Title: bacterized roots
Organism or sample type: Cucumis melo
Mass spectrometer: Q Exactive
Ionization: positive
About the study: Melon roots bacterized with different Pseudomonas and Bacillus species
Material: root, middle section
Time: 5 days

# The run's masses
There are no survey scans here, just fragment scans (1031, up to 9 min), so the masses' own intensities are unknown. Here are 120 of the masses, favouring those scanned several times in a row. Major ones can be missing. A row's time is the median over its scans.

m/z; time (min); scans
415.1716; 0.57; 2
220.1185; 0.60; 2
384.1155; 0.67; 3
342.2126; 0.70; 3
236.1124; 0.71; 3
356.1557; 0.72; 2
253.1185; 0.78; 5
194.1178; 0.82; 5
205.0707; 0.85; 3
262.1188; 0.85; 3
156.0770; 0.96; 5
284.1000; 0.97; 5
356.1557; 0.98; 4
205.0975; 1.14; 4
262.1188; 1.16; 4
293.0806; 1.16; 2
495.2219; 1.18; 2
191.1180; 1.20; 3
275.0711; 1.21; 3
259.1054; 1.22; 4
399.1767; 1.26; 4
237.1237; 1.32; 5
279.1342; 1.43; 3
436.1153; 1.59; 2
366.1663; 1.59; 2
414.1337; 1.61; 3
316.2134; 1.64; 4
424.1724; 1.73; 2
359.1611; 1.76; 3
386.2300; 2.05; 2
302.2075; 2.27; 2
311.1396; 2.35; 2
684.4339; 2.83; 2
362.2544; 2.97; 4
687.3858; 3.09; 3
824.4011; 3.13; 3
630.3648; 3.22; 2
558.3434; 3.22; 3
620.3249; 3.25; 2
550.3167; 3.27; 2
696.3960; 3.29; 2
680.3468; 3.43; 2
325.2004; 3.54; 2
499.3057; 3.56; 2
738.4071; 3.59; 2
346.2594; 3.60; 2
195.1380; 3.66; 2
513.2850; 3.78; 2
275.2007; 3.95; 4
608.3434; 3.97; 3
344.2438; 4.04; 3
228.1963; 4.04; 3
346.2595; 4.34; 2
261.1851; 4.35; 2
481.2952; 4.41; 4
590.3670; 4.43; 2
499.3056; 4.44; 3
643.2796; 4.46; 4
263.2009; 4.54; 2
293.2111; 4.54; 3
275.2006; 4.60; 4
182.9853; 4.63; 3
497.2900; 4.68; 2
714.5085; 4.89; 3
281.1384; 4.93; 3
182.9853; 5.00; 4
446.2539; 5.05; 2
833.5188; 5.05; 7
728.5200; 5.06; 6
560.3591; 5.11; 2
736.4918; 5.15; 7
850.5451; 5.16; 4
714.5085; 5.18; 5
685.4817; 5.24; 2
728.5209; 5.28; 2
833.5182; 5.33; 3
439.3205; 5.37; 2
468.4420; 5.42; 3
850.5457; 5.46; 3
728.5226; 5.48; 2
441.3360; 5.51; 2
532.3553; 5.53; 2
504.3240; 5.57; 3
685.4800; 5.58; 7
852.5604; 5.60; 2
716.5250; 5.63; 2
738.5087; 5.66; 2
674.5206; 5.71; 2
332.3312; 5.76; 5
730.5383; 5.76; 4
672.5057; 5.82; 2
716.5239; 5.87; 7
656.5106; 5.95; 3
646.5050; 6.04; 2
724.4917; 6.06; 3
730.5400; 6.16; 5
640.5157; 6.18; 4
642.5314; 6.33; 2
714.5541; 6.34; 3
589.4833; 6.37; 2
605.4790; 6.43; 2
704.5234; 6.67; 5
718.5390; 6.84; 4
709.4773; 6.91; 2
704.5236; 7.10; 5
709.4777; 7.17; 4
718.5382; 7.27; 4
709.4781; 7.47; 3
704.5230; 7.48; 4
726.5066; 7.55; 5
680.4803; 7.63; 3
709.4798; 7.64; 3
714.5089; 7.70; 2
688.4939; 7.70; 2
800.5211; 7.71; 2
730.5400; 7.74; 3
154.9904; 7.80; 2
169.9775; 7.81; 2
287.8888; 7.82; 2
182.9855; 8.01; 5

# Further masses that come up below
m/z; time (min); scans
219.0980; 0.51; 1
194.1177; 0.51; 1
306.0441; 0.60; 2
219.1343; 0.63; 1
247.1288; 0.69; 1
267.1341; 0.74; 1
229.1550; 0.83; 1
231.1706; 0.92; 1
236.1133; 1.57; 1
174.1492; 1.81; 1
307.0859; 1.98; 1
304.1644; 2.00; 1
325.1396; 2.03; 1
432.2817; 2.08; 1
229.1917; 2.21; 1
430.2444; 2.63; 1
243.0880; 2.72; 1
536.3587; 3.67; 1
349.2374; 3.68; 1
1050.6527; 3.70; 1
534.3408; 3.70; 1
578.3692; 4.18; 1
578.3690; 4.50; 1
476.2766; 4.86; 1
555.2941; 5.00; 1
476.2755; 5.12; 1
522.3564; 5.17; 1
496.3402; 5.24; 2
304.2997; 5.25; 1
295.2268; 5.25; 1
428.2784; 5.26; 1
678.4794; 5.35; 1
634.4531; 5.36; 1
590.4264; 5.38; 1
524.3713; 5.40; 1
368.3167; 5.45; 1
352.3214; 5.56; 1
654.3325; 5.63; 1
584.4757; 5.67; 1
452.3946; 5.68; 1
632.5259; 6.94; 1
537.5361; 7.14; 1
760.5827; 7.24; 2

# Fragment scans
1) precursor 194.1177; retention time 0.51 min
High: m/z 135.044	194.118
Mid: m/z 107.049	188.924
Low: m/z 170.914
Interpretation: [M]+ of C11H16NO2; best candidate, uncertain: (4-carboxyphenyl)methyl-trimethylazanium, C[N+](C)(C)Cc1ccc(C(=O)O)cc1.
Annotated peaks:
m/z 194.118 C11H16NO2+ (precursor)
m/z 135.044 C8H7O2+ loss of C3H9N
m/z 107.049 C7H7O+ loss of C4H9NO
Chance of each structure for C11H16NO2 [M]+:
(4-carboxyphenyl)methyl-trimethylazanium, C[N+](C)(C)Cc1ccc(C(=O)O)cc1 0.65
(3-carboxyphenyl)methyl-trimethylazanium, C[N+](C)(C)Cc1cccc(C(=O)O)c1 0.03
none of these 0.32

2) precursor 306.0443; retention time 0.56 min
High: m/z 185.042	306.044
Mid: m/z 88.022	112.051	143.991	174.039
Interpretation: [M+Na]+ of C9H17NO5S2; best candidate, uncertain: CN(C)C(=S)SC1OC(CO)C(O)C(O)C1O. Class: Organooxygen compounds.
Annotated peaks:
m/z 306.044 C9H17NNaO5S2+ (precursor)
m/z 174.039 C5H13NNaS2+
m/z 143.991 C3H7NNaS2+
m/z 88.022 C3H6NS+
Chance of each structure for C9H17NO5S2 [M+Na]+:
CN(C)C(=S)SC1OC(CO)C(O)C(O)C1O 0.61
none of these 0.39

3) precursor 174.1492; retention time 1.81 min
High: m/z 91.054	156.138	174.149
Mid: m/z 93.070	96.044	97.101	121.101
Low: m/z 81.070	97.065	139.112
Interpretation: [M+H]+ of C9H19NO2; best candidate, uncertain: 9-aminononanoic acid, NCCCCCCCCC(=O)O.
Annotated peaks:
m/z 174.149 C9H20NO2+ (precursor)
m/z 156.138 C9H18NO+ loss of H2O
m/z 139.112 C9H15O+ loss of H2O + NH3
m/z 97.101 C7H13+ loss of C2H7NO2
m/z 93.070 C7H9+
m/z 91.054 C7H7+
Chance of each structure for C9H19NO2 [M+H]+:
9-aminononanoic acid, NCCCCCCCCC(=O)O 0.64
none of these 0.36

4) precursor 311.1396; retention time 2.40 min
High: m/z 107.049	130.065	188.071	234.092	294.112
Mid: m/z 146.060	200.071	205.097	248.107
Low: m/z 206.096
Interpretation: [M+H]+ of C18H18N2O3; a weak lead is O=C(O)C(Cc1c[nH]c2ccccc12)NCc1ccc(O)cc1 or something close to it.
Annotated peaks:
m/z 294.112 C18H16NO3+ loss of NH3
m/z 248.107 C17H14NO+ loss of CH5NO2
m/z 234.092 C16H12NO+ loss of C2H7NO2
m/z 205.097 C11H13N2O2+
m/z 200.071 C12H10NO2+
m/z 188.071 C11H10NO2+
m/z 146.060 C9H8NO+
m/z 130.065 C9H8N+
m/z 107.049 C7H7O+
Chance of each structure for C18H18N2O3 [M+H]+:
O=C(O)C(Cc1c[nH]c2ccccc12)NCc1ccc(O)cc1 0.31
none of these 0.69

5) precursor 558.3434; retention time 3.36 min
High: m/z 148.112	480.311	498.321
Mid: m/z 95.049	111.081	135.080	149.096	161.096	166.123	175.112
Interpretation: [M+H]+ of C32H47NO7, probably CC(=O)OC(C)(C)C=CC(=O)C(C)(O)C1C(O)CC2(C)C3CC=C4C(CC(N)C(=O)C4(C)C)C3(C)C(=O)CC12C.
Annotated peaks:
m/z 498.321 C30H44NO5+ loss of C2H4O2
m/z 480.311 C30H42NO4+ loss of C2H6O3
m/z 175.112 C12H15O+
m/z 166.123 C10H16NO+
m/z 161.096 C11H13O+
m/z 149.096 C10H13O+
m/z 148.112 C10H14N+
m/z 135.080 C9H11O+
m/z 111.081 C7H11O+
m/z 95.049 C6H7O+
Chance of each structure for C32H47NO7 [M+H]+:
CC(=O)OC(C)(C)C=CC(=O)C(C)(O)C1C(O)CC2(C)C3CC=C4C(CC(N)C(=O)C4(C)C)C3(C)C(=O)CC12C 0.71
none of these 0.29

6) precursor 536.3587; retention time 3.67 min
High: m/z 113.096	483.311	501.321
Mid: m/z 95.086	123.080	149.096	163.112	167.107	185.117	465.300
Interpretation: [M+NH4]+ of C30H46O7; best candidate, uncertain: Cucurbitacin R, CC(C)(O)CCC(=O)C(C)(O)C1C(O)CC2(C)C3CC=C4C(CC(O)C(=O)C4(C)C)C3(C)C(=O)CC12C. Class: Steroids and steroid derivatives.
Annotated peaks:
m/z 501.321 C30H45O6+ loss of H2O + NH3
m/z 483.311 C30H43O5+ loss of 2 H2O + NH3
m/z 465.300 C30H41O4+
m/z 185.117 C10H17O3+
m/z 167.107 C10H15O2+
m/z 163.112 C11H15O+
m/z 149.096 C10H13O+
m/z 123.080 C8H11O+
m/z 113.096 C7H13O+
m/z 95.086 C7H11+
Chance of each structure for C30H46O7 [M+NH4]+:
Cucurbitacin R, CC(C)(O)CCC(=O)C(C)(O)C1C(O)CC2(C)C3CC=C4C(CC(O)C(=O)C4(C)C)C3(C)C(=O)CC12C 0.55
none of these 0.45

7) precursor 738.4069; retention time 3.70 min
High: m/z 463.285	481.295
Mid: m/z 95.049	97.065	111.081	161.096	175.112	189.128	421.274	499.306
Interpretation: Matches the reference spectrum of Cucurbitacin B 2-O-beta-D-glucoside. Formula C38H56O13, ion [M+NH4]+, structure CC(=O)OC(C)(C)C=CC(=O)C(C)(O)C1C(O)CC2(C)C3CC=C4C(CC(OC5OC(CO)C(O)C(O)C5O)C(=O)C4(C)C)C3(C)C(=O)CC12C. No standard was run, so an isomer is possible. Class: Lipids and lipid-like molecules > Steroids and steroid derivatives.
Annotated peaks:
m/z 481.295 C30H41O5+
m/z 421.274 C28H37O3+
m/z 189.128 C13H17O+
m/z 175.112 C12H15O+
m/z 161.096 C11H13O+
m/z 111.081 C7H11O+
m/z 97.065 C6H9O+
m/z 95.049 C6H7O+

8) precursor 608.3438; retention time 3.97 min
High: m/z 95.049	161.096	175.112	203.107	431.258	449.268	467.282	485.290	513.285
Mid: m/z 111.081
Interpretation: Level 3: C32H46O10 | [M+NH4]+ | CC(=O)OC(C)(C)C=CC(=O)C(C)(O)C1C(O)CC2(C)C3CC=C(C(C)(C)C(=O)O)C(CC(=O)O)C3(C)C(=O)CC12C or isomer.
Annotated peaks:
m/z 513.285 C30H41O7+
m/z 485.290 C29H41O6+
m/z 467.282 C29H39O5+
m/z 449.268 C29H37O4+
m/z 431.258 C29H35O3+
m/z 203.107 C13H15O2+
m/z 161.096 C11H13O+
m/z 111.081 C7H11O+
m/z 95.049 C6H7O+

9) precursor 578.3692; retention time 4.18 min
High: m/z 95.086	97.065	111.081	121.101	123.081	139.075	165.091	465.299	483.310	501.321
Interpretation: Level 3: C32H48O8 | [M+NH4]+ | Cucurbitacin q1 or isomer | CC(=O)OC(C)(C)C=CC(=O)C(C)(O)C1C(O)CC2(C)C3CC=C4C(CC(O)C(O)C4(C)C)C3(C)C(=O)CC12C. Compound class: Lipids and lipid-like molecules / Steroids and steroid derivatives.
Annotated peaks:
m/z 501.321 C30H45O6+ loss of C2H7NO2
m/z 483.310 C30H43O5+
m/z 465.299 C30H41O4+
m/z 139.075 C8H11O2+
m/z 123.081 C8H11O+
m/z 111.081 C7H11O+
m/z 97.065 C6H9O+
m/z 95.086 C7H11+

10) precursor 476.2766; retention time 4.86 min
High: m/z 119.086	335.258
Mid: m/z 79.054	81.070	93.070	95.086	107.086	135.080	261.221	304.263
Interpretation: lysophosphatidylethanolamine; LPE 18:3; C23H42NO7P; [M+H]+.
Annotated peaks:
m/z 335.258 C21H35O3+
m/z 304.263 C20H34NO+
m/z 261.221 C18H29O+
m/z 135.080 C9H11O+
m/z 119.086 C9H11+
m/z 107.086 C8H11+
m/z 95.086 C7H11+
m/z 93.070 C7H9+
m/z 81.070 C6H9+
m/z 79.054 C6H7+

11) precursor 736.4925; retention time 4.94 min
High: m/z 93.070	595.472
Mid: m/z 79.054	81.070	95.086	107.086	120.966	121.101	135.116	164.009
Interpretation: [M+H]+ of PE 36:6, C41H70NO8P (rule-based lipid annotation).
Annotated peaks:
m/z 595.472 C39H63O4+
m/z 135.116 C10H15+
m/z 107.086 C8H11+
m/z 95.086 C7H11+
m/z 93.070 C7H9+
m/z 81.070 C6H9+
m/z 79.054 C6H7+

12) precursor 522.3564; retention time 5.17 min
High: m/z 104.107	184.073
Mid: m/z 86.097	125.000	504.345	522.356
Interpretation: Lipid: LPC 18:1 (C26H52NO7P, [M+H]+). Double-bond position and branching are not determined.
Annotated peaks:
m/z 522.356 C26H53NO7P+ (precursor)
m/z 504.345 C26H51NO6P+ loss of H2O
m/z 184.073 C5H15NO4P+
m/z 125.000 C2H6O4P+
m/z 104.107 C5H14NO+
m/z 86.097 C5H12N+

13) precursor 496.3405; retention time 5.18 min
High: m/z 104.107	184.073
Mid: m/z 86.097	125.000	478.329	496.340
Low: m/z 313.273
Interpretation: [M+H]+ of LPC 16:0, C24H50NO7P (rule-based lipid annotation). Branching and the place of the chain on the backbone are not determined.
Annotated peaks:
m/z 496.340 C24H51NO7P+ (precursor)
m/z 478.329 C24H49NO6P+ loss of H2O
m/z 184.073 C5H15NO4P+
m/z 125.000 C2H6O4P+
m/z 104.107 C5H14NO+
m/z 86.097 C5H12N+

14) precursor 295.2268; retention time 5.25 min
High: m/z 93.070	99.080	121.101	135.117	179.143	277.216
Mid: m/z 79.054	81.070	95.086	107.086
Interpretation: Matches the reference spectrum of FA 18:3;O: C18H30O3, ion [M+H]+. Belongs to fatty acid.
Annotated peaks:
m/z 277.216 C18H29O2+ loss of H2O
m/z 179.143 C12H19O+
m/z 135.117 C10H15+
m/z 107.086 C8H11+
m/z 99.080 C6H11O+
m/z 95.086 C7H11+
m/z 93.070 C7H9+
m/z 81.070 C6H9+
m/z 79.054 C6H7+

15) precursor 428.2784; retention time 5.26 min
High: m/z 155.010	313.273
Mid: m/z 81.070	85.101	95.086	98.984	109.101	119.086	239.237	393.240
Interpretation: Probably LPA 16:0, C19H39O7P, as [M+NH4]+.
Annotated peaks:
m/z 393.240 C19H38O6P+ loss of H2O + NH3
m/z 239.237 C16H31O+
m/z 155.010 C3H8O5P+
m/z 119.086 C9H11+
m/z 109.101 C8H13+
m/z 98.984 H4O4P+
m/z 95.086 C7H11+
m/z 85.101 C6H13+
m/z 81.070 C6H9+

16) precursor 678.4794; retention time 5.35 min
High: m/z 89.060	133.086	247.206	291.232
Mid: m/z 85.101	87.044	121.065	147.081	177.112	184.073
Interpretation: [M+NH4]+ of C35H64O11; a weak lead is CCCCCCCCCc1ccc(OCCOCCOCCOCCOCCOCCOCCOCCOCCOCCO)cc1 or something close to it. Class: Phenol ethers.
Annotated peaks:
m/z 291.232 C19H31O2+
m/z 247.206 C17H27O+
m/z 177.112 C8H17O4+
m/z 147.081 C10H11O+
m/z 133.086 C6H13O3+
m/z 121.065 C8H9O+
m/z 89.060 C4H9O2+
m/z 87.044 C4H7O2+
m/z 85.101 C6H13+
Chance of each structure for C35H64O11 [M+NH4]+:
CCCCCCCCCc1ccc(OCCOCCOCCOCCOCCOCCOCCOCCOCCOCCO)cc1 0.18
CCCCCCC(C)(C)c1ccc(OCCOCCOCCOCCOCCOCCOCCOCCOCCOCCO)cc1 0.14
CC(C)CC(C)CC(C)c1ccc(OCCOCCOCCOCCOCCOCCOCCOCCOCCOCCO)cc1 0.06
none of these 0.62

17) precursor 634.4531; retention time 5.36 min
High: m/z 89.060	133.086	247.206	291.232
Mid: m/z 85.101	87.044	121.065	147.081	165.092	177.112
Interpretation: Neutral formula C33H60O10 ([M+NH4]+); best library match Nonoxynol-9, SMILES CCCCCCCCCc1ccc(OCCOCCOCCOCCOCCOCCOCCOCCOCCO)cc1. No standard was run, so an isomer is possible.
Annotated peaks:
m/z 291.232 C19H31O2+ from *CCOCCOc1ccc(CCCCCCCCC)cc1
m/z 247.206 C17H27O+ from *CCOc1ccc(CCCCCCCCC)cc1
m/z 177.112 C8H17O4+ from *CCOCCOCCOCCO
m/z 165.092 C10H13O2+
m/z 147.081 C10H11O+
m/z 133.086 C6H13O3+ from *CCOCCOCCO
m/z 121.065 C8H9O+
m/z 89.060 C4H9O2+ from *CCOCCO
m/z 87.044 C4H7O2+
m/z 85.101 C6H13+ from *CCCCCC

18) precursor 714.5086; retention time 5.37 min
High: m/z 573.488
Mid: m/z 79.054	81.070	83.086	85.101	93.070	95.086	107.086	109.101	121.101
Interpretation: phosphatidylethanolamine; PE 34:3; C39H72NO8P; [M+H]+. Sum composition; the individual chains are not resolved.
Annotated peaks:
m/z 573.488 C37H65O4+
m/z 109.101 C8H13+
m/z 107.086 C8H11+
m/z 95.086 C7H11+
m/z 93.070 C7H9+
m/z 85.101 C6H13+
m/z 83.086 C6H11+
m/z 81.070 C6H9+
m/z 79.054 C6H7+

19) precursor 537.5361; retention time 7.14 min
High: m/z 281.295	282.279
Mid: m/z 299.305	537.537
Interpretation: Likely N-[2-(hexadecanoylamino)ethyl]hexadecanamide, CCCCCCCCCCCCCCCC(=O)NCCNC(=O)CCCCCCCCCCCCCCC or a close isomer (C34H68N2O2, [M+H]+). Class: Fatty Acyls.
Annotated peaks:
m/z 537.537 C34H69N2O2+ (precursor)
m/z 299.305 C18H39N2O+
m/z 282.279 C18H36NO+
m/z 281.295 C18H37N2+

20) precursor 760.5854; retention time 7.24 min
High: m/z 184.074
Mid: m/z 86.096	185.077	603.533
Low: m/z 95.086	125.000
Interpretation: Lipid: PC 34:1 (C42H82NO8P, [M+H]+). Only the total of carbons and double bonds is known.
Annotated peaks:
m/z 603.533 C39H71O4+
m/z 184.074 C5H15NO4P+
m/z 86.096 C5H12N+

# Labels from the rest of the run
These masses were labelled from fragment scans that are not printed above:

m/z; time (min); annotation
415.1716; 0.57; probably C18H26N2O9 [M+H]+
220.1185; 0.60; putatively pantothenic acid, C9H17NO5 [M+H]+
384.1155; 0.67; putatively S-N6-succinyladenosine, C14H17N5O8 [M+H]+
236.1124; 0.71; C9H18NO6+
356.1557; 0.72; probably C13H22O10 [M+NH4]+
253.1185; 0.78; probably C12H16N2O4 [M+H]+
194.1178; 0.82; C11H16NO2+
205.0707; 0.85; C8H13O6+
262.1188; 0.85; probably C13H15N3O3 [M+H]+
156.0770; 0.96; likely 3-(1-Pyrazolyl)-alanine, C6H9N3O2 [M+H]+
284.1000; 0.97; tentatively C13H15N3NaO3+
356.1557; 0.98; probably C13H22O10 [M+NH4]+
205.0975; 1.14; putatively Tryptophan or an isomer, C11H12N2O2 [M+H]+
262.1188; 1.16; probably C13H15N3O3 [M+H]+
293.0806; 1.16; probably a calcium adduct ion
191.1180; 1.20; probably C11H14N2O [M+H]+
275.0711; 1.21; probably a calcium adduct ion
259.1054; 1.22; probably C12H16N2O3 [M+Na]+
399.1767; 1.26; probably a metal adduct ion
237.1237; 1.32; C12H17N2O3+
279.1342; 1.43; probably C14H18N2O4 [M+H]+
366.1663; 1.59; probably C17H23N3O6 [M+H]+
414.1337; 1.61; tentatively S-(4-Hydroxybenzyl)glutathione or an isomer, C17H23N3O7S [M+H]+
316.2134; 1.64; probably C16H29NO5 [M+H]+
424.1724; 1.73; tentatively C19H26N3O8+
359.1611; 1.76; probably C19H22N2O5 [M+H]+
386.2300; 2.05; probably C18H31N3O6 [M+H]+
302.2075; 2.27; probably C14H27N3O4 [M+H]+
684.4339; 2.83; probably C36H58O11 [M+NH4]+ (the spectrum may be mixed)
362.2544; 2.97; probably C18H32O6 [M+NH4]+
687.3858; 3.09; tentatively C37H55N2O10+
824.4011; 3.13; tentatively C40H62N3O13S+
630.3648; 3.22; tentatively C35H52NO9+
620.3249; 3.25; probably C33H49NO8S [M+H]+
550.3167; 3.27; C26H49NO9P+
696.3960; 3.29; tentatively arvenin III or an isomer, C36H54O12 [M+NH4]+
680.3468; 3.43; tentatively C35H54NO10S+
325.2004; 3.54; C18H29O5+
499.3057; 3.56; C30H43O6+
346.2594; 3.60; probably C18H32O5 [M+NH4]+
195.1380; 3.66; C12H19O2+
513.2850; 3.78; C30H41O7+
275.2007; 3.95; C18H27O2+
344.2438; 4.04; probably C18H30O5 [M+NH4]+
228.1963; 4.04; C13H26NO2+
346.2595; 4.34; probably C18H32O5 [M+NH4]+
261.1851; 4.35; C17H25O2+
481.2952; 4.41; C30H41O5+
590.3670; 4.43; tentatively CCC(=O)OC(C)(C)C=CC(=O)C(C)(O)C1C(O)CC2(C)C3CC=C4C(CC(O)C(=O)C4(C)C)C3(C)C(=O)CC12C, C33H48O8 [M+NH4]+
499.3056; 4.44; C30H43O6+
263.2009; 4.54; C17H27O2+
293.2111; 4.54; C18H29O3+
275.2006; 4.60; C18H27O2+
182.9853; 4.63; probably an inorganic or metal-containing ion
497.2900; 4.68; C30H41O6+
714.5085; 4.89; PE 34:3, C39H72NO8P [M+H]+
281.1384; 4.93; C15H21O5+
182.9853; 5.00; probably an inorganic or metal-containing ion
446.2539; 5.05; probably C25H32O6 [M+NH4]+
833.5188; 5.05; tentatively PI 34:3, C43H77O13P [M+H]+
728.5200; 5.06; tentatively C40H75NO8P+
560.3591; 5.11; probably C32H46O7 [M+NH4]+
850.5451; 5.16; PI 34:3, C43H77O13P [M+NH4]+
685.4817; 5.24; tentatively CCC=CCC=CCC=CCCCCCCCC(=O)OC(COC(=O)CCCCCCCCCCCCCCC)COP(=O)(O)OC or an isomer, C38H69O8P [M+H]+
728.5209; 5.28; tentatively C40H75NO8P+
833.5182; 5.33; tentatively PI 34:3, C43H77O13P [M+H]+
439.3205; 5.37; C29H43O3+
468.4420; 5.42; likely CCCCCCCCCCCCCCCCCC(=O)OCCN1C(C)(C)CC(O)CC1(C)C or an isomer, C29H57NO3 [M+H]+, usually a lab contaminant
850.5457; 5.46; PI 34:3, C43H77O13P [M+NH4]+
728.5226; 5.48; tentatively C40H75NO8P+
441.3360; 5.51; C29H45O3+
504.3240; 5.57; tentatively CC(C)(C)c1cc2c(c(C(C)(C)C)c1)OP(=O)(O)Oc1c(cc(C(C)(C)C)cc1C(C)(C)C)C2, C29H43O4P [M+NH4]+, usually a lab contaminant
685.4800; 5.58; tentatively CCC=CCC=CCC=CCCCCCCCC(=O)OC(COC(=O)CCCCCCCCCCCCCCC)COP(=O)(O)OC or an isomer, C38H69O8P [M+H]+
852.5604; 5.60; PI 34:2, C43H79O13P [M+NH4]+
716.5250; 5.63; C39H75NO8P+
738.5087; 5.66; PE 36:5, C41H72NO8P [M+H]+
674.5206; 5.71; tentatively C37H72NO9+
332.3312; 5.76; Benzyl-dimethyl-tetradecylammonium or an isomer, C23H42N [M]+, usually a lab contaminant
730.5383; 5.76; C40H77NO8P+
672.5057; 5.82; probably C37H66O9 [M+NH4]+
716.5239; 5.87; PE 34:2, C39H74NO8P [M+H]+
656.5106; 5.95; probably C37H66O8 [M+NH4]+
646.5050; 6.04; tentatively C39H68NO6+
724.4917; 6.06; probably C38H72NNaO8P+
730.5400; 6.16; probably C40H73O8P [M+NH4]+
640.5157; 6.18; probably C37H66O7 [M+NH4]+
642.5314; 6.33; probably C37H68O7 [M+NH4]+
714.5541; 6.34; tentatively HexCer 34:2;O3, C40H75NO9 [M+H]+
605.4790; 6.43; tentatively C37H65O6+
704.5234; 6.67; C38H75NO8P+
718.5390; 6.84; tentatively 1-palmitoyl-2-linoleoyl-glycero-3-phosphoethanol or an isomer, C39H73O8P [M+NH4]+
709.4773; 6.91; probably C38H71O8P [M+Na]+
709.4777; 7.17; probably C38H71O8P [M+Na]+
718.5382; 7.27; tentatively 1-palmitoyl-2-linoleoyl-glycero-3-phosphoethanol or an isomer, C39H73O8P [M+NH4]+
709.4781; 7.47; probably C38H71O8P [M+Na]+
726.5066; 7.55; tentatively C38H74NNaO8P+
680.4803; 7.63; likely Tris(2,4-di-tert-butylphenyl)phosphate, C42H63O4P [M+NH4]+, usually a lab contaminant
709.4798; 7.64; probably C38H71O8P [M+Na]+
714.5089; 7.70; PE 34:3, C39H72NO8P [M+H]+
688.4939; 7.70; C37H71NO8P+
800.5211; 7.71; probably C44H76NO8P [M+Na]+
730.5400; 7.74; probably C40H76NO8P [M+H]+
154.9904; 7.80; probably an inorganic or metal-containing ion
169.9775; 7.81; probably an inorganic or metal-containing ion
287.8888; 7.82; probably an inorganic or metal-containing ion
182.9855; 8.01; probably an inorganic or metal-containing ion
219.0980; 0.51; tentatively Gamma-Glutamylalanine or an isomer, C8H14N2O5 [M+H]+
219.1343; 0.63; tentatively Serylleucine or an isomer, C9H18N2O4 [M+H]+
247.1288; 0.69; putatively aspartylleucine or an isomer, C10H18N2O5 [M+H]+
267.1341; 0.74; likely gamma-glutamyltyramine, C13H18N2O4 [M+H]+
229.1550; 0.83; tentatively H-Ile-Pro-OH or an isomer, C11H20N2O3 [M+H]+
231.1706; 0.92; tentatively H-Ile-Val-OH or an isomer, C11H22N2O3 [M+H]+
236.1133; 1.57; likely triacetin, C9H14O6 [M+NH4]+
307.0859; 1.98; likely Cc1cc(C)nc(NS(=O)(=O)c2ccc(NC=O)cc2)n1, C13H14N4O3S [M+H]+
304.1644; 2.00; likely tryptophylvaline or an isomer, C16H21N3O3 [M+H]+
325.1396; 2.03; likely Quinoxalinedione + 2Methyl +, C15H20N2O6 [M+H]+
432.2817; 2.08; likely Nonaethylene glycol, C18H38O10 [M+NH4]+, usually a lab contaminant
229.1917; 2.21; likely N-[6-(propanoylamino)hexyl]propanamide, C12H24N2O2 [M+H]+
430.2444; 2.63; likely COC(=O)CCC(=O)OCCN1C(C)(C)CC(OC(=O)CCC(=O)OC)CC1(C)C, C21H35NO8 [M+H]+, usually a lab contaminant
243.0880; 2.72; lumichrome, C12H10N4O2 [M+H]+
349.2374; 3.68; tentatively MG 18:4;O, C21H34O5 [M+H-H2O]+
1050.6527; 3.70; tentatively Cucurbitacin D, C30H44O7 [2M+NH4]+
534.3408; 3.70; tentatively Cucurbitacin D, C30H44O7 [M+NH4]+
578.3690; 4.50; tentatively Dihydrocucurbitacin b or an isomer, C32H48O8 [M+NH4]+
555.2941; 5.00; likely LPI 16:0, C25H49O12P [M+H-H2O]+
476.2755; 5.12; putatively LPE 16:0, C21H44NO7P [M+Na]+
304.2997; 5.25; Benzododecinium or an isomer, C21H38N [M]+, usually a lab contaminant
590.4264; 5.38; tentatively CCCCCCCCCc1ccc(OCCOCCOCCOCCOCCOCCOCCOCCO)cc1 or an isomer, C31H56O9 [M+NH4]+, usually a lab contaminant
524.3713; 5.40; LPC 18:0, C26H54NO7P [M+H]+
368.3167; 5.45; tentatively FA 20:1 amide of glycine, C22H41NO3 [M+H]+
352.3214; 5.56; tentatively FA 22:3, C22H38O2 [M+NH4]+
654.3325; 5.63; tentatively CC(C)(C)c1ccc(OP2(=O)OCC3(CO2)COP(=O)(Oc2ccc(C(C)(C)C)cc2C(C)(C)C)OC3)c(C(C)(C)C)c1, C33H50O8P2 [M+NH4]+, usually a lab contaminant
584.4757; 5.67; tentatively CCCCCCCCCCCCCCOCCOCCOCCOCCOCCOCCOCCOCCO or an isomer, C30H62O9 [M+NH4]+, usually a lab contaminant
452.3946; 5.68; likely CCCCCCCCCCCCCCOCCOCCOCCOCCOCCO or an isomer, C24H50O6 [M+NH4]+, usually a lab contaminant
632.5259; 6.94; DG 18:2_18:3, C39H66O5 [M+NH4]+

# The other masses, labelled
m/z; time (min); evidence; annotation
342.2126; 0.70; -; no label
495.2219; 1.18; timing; probably [2M+Na]+ of the molecule that gives 259.1054 (C12H16N2O3)
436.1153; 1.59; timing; probably [M+Na]+ of the molecule that gives 414.1337 (tentatively S-(4-Hydroxybenzyl)glutathione or an isomer)
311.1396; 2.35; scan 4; tentatively O=C(O)C(Cc1c[nH]c2ccccc12)NCc1ccc(O)cc1 or an isomer, C18H18N2O3 [M+H]+
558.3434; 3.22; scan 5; likely CC(=O)OC(C)(C)C=CC(=O)C(C)(O)C1C(O)CC2(C)C3CC=C4C(CC(N)C(=O)C4(C)C)C3(C)C(=O)CC12C, C32H47NO7 [M+H]+
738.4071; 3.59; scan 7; putatively Cucurbitacin B 2-O-beta-D-glucoside or an isomer, C38H56O13 [M+NH4]+
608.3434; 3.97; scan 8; tentatively CC(=O)OC(C)(C)C=CC(=O)C(C)(O)C1C(O)CC2(C)C3CC=C(C(C)(C)C(=O)O)C(CC(=O)O)C3(C)C(=O)CC12C or an isomer, C32H46O10 [M+NH4]+
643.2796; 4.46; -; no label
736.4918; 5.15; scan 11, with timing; PE 36:6, C41H70NO8P [M+H]+, though it may just be [M+Na]+ of the molecule that gives 714.5085 (PE 34:3)
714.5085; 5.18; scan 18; PE 34:3, C39H72NO8P [M+H]+
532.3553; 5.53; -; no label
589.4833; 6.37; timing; probably [M+H-2H2O]+ of the molecule that gives 642.5314 (C37H68O7)
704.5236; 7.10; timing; probably [M+NH4]+ of the molecule that gives 709.4777 (C38H71O8P)
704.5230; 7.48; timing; probably [M+NH4]+ of the molecule that gives 709.4781 (C38H71O8P)
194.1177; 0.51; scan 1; tentatively (4-carboxyphenyl)methyl-trimethylazanium, C11H16NO2 [M]+, usually a lab contaminant
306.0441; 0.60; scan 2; tentatively CN(C)C(=S)SC1OC(CO)C(O)C(O)C1O, C9H17NO5S2 [M+Na]+
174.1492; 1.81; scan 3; tentatively 9-aminononanoic acid, C9H19NO2 [M+H]+
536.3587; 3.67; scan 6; tentatively Cucurbitacin R, C30H46O7 [M+NH4]+
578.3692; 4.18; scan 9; tentatively Cucurbitacin q1 or an isomer, C32H48O8 [M+NH4]+
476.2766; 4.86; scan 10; LPE 18:3, C23H42NO7P [M+H]+
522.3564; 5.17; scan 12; LPC 18:1, C26H52NO7P [M+H]+
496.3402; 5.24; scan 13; LPC 16:0, C24H50NO7P [M+H]+
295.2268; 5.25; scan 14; putatively FA 18:3;O, C18H30O3 [M+H]+
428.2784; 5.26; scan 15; likely LPA 16:0, C19H39O7P [M+NH4]+
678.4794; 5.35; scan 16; tentatively CCCCCCCCCc1ccc(OCCOCCOCCOCCOCCOCCOCCOCCOCCOCCO)cc1 or an isomer, C35H64O11 [M+NH4]+, usually a lab contaminant
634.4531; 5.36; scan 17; putatively Nonoxynol-9, C33H60O10 [M+NH4]+, usually a lab contaminant
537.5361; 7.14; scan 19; likely N-[2-(hexadecanoylamino)ethyl]hexadecanamide or an isomer, C34H68N2O2 [M+H]+, usually a lab contaminant
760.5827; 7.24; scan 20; PC 34:1, C42H82NO8P [M+H]+

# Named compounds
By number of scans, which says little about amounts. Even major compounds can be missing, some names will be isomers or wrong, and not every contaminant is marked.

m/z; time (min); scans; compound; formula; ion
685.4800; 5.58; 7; tentatively CCC=CCC=CCC=CCCCCCCCC(=O)OC(COC(=O)CCCCCCCCCCCCCCC)COP(=O)(O)OC or an isomer; C38H69O8P; [M+H]+
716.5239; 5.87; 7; PE 34:2; C39H74NO8P; [M+H]+
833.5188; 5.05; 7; tentatively PI 34:3; C43H77O13P; [M+H]+
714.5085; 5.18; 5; PE 34:3; C39H72NO8P; [M+H]+
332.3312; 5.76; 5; Benzyl-dimethyl-tetradecylammonium or an isomer, usually a lab contaminant; C23H42N; [M]+
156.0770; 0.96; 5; likely 3-(1-Pyrazolyl)-alanine; C6H9N3O2; [M+H]+
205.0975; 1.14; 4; putatively Tryptophan or an isomer; C11H12N2O2; [M+H]+
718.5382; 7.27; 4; tentatively 1-palmitoyl-2-linoleoyl-glycero-3-phosphoethanol or an isomer; C39H73O8P; [M+NH4]+
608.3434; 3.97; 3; tentatively CC(=O)OC(C)(C)C=CC(=O)C(C)(O)C1C(O)CC2(C)C3CC=C(C(C)(C)C(=O)O)C(CC(=O)O)C3(C)C(=O)CC12C or an isomer; C32H46O10; [M+NH4]+
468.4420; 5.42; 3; likely CCCCCCCCCCCCCCCCCC(=O)OCCN1C(C)(C)CC(O)CC1(C)C or an isomer, usually a lab contaminant; C29H57NO3; [M+H]+
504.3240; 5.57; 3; tentatively CC(C)(C)c1cc2c(c(C(C)(C)C)c1)OP(=O)(O)Oc1c(cc(C(C)(C)C)cc1C(C)(C)C)C2, usually a lab contaminant; C29H43O4P; [M+NH4]+
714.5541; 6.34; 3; tentatively HexCer 34:2;O3; C40H75NO9; [M+H]+
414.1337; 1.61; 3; tentatively S-(4-Hydroxybenzyl)glutathione or an isomer; C17H23N3O7S; [M+H]+
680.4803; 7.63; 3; likely Tris(2,4-di-tert-butylphenyl)phosphate, usually a lab contaminant; C42H63O4P; [M+NH4]+
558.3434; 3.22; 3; likely CC(=O)OC(C)(C)C=CC(=O)C(C)(O)C1C(O)CC2(C)C3CC=C4C(CC(N)C(=O)C4(C)C)C3(C)C(=O)CC12C; C32H47NO7; [M+H]+
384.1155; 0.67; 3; putatively S-N6-succinyladenosine; C14H17N5O8; [M+H]+
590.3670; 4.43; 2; tentatively CCC(=O)OC(C)(C)C=CC(=O)C(C)(O)C1C(O)CC2(C)C3CC=C4C(CC(O)C(=O)C4(C)C)C3(C)C(=O)CC12C; C33H48O8; [M+NH4]+
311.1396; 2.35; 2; tentatively O=C(O)C(Cc1c[nH]c2ccccc12)NCc1ccc(O)cc1 or an isomer; C18H18N2O3; [M+H]+
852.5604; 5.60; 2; PI 34:2; C43H79O13P; [M+NH4]+
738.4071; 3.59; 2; putatively Cucurbitacin B 2-O-beta-D-glucoside or an isomer; C38H56O13; [M+NH4]+
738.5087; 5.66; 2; PE 36:5; C41H72NO8P; [M+H]+
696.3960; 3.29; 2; tentatively arvenin III or an isomer; C36H54O12; [M+NH4]+
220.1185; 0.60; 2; putatively pantothenic acid; C9H17NO5; [M+H]+
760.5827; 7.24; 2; PC 34:1; C42H82NO8P; [M+H]+
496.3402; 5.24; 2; LPC 16:0; C24H50NO7P; [M+H]+
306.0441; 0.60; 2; tentatively CN(C)C(=S)SC1OC(CO)C(O)C(O)C1O; C9H17NO5S2; [M+Na]+
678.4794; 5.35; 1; tentatively CCCCCCCCCc1ccc(OCCOCCOCCOCCOCCOCCOCCOCCOCCOCCO)cc1 or an isomer, usually a lab contaminant; C35H64O11; [M+NH4]+
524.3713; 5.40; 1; LPC 18:0; C26H54NO7P; [M+H]+
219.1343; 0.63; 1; tentatively Serylleucine or an isomer; C9H18N2O4; [M+H]+
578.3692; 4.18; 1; tentatively Cucurbitacin q1 or an isomer; C32H48O8; [M+NH4]+
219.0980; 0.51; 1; tentatively Gamma-Glutamylalanine or an isomer; C8H14N2O5; [M+H]+
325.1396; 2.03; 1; likely Quinoxalinedione + 2Methyl +; C15H20N2O6; [M+H]+
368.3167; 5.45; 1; tentatively FA 20:1 amide of glycine; C22H41NO3; [M+H]+
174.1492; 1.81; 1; tentatively 9-aminononanoic acid; C9H19NO2; [M+H]+
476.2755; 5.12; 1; putatively LPE 16:0; C21H44NO7P; [M+Na]+
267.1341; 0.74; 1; likely gamma-glutamyltyramine; C13H18N2O4; [M+H]+
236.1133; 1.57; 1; likely triacetin; C9H14O6; [M+NH4]+
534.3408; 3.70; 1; tentatively Cucurbitacin D; C30H44O7; [M+NH4]+
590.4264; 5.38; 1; tentatively CCCCCCCCCc1ccc(OCCOCCOCCOCCOCCOCCOCCOCCO)cc1 or an isomer, usually a lab contaminant; C31H56O9; [M+NH4]+
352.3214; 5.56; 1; tentatively FA 22:3; C22H38O2; [M+NH4]+
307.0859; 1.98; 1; likely Cc1cc(C)nc(NS(=O)(=O)c2ccc(NC=O)cc2)n1; C13H14N4O3S; [M+H]+
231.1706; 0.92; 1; tentatively H-Ile-Val-OH or an isomer; C11H22N2O3; [M+H]+
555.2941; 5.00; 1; likely LPI 16:0; C25H49O12P; [M+H-H2O]+
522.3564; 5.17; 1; LPC 18:1; C26H52NO7P; [M+H]+
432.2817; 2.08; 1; likely Nonaethylene glycol, usually a lab contaminant; C18H38O10; [M+NH4]+
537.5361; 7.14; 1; likely N-[2-(hexadecanoylamino)ethyl]hexadecanamide or an isomer, usually a lab contaminant; C34H68N2O2; [M+H]+
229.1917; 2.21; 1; likely N-[6-(propanoylamino)hexyl]propanamide; C12H24N2O2; [M+H]+
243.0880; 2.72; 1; lumichrome; C12H10N4O2; [M+H]+
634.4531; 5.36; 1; putatively Nonoxynol-9, usually a lab contaminant; C33H60O10; [M+NH4]+
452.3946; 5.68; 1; likely CCCCCCCCCCCCCCOCCOCCOCCOCCOCCO or an isomer, usually a lab contaminant; C24H50O6; [M+NH4]+
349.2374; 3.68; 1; tentatively MG 18:4;O; C21H34O5; [M+H-H2O]+
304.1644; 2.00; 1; likely tryptophylvaline or an isomer; C16H21N3O3; [M+H]+
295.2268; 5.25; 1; putatively FA 18:3;O; C18H30O3; [M+H]+
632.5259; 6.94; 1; DG 18:2_18:3; C39H66O5; [M+NH4]+
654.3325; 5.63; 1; tentatively CC(C)(C)c1ccc(OP2(=O)OCC3(CO2)COP(=O)(Oc2ccc(C(C)(C)C)cc2C(C)(C)C)OC3)c(C(C)(C)C)c1, usually a lab contaminant; C33H50O8P2; [M+NH4]+
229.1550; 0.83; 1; tentatively H-Ile-Pro-OH or an isomer; C11H20N2O3; [M+H]+
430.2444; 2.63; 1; likely COC(=O)CCC(=O)OCCN1C(C)(C)CC(OC(=O)CCC(=O)OC)CC1(C)C, usually a lab contaminant; C21H35NO8; [M+H]+
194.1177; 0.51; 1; tentatively (4-carboxyphenyl)methyl-trimethylazanium, usually a lab contaminant; C11H16NO2; [M]+
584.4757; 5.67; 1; tentatively CCCCCCCCCCCCCCOCCOCCOCCOCCOCCOCCOCCOCCO or an isomer, usually a lab contaminant; C30H62O9; [M+NH4]+
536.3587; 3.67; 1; tentatively Cucurbitacin R; C30H46O7; [M+NH4]+
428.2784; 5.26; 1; likely LPA 16:0; C19H39O7P; [M+NH4]+
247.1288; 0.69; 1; putatively aspartylleucine or an isomer; C10H18N2O5; [M+H]+
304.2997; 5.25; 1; Benzododecinium or an isomer, usually a lab contaminant; C21H38N; [M]+
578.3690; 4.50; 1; tentatively Dihydrocucurbitacin b or an isomer; C32H48O8; [M+NH4]+
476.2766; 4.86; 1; LPE 18:3; C23H42NO7P; [M+H]+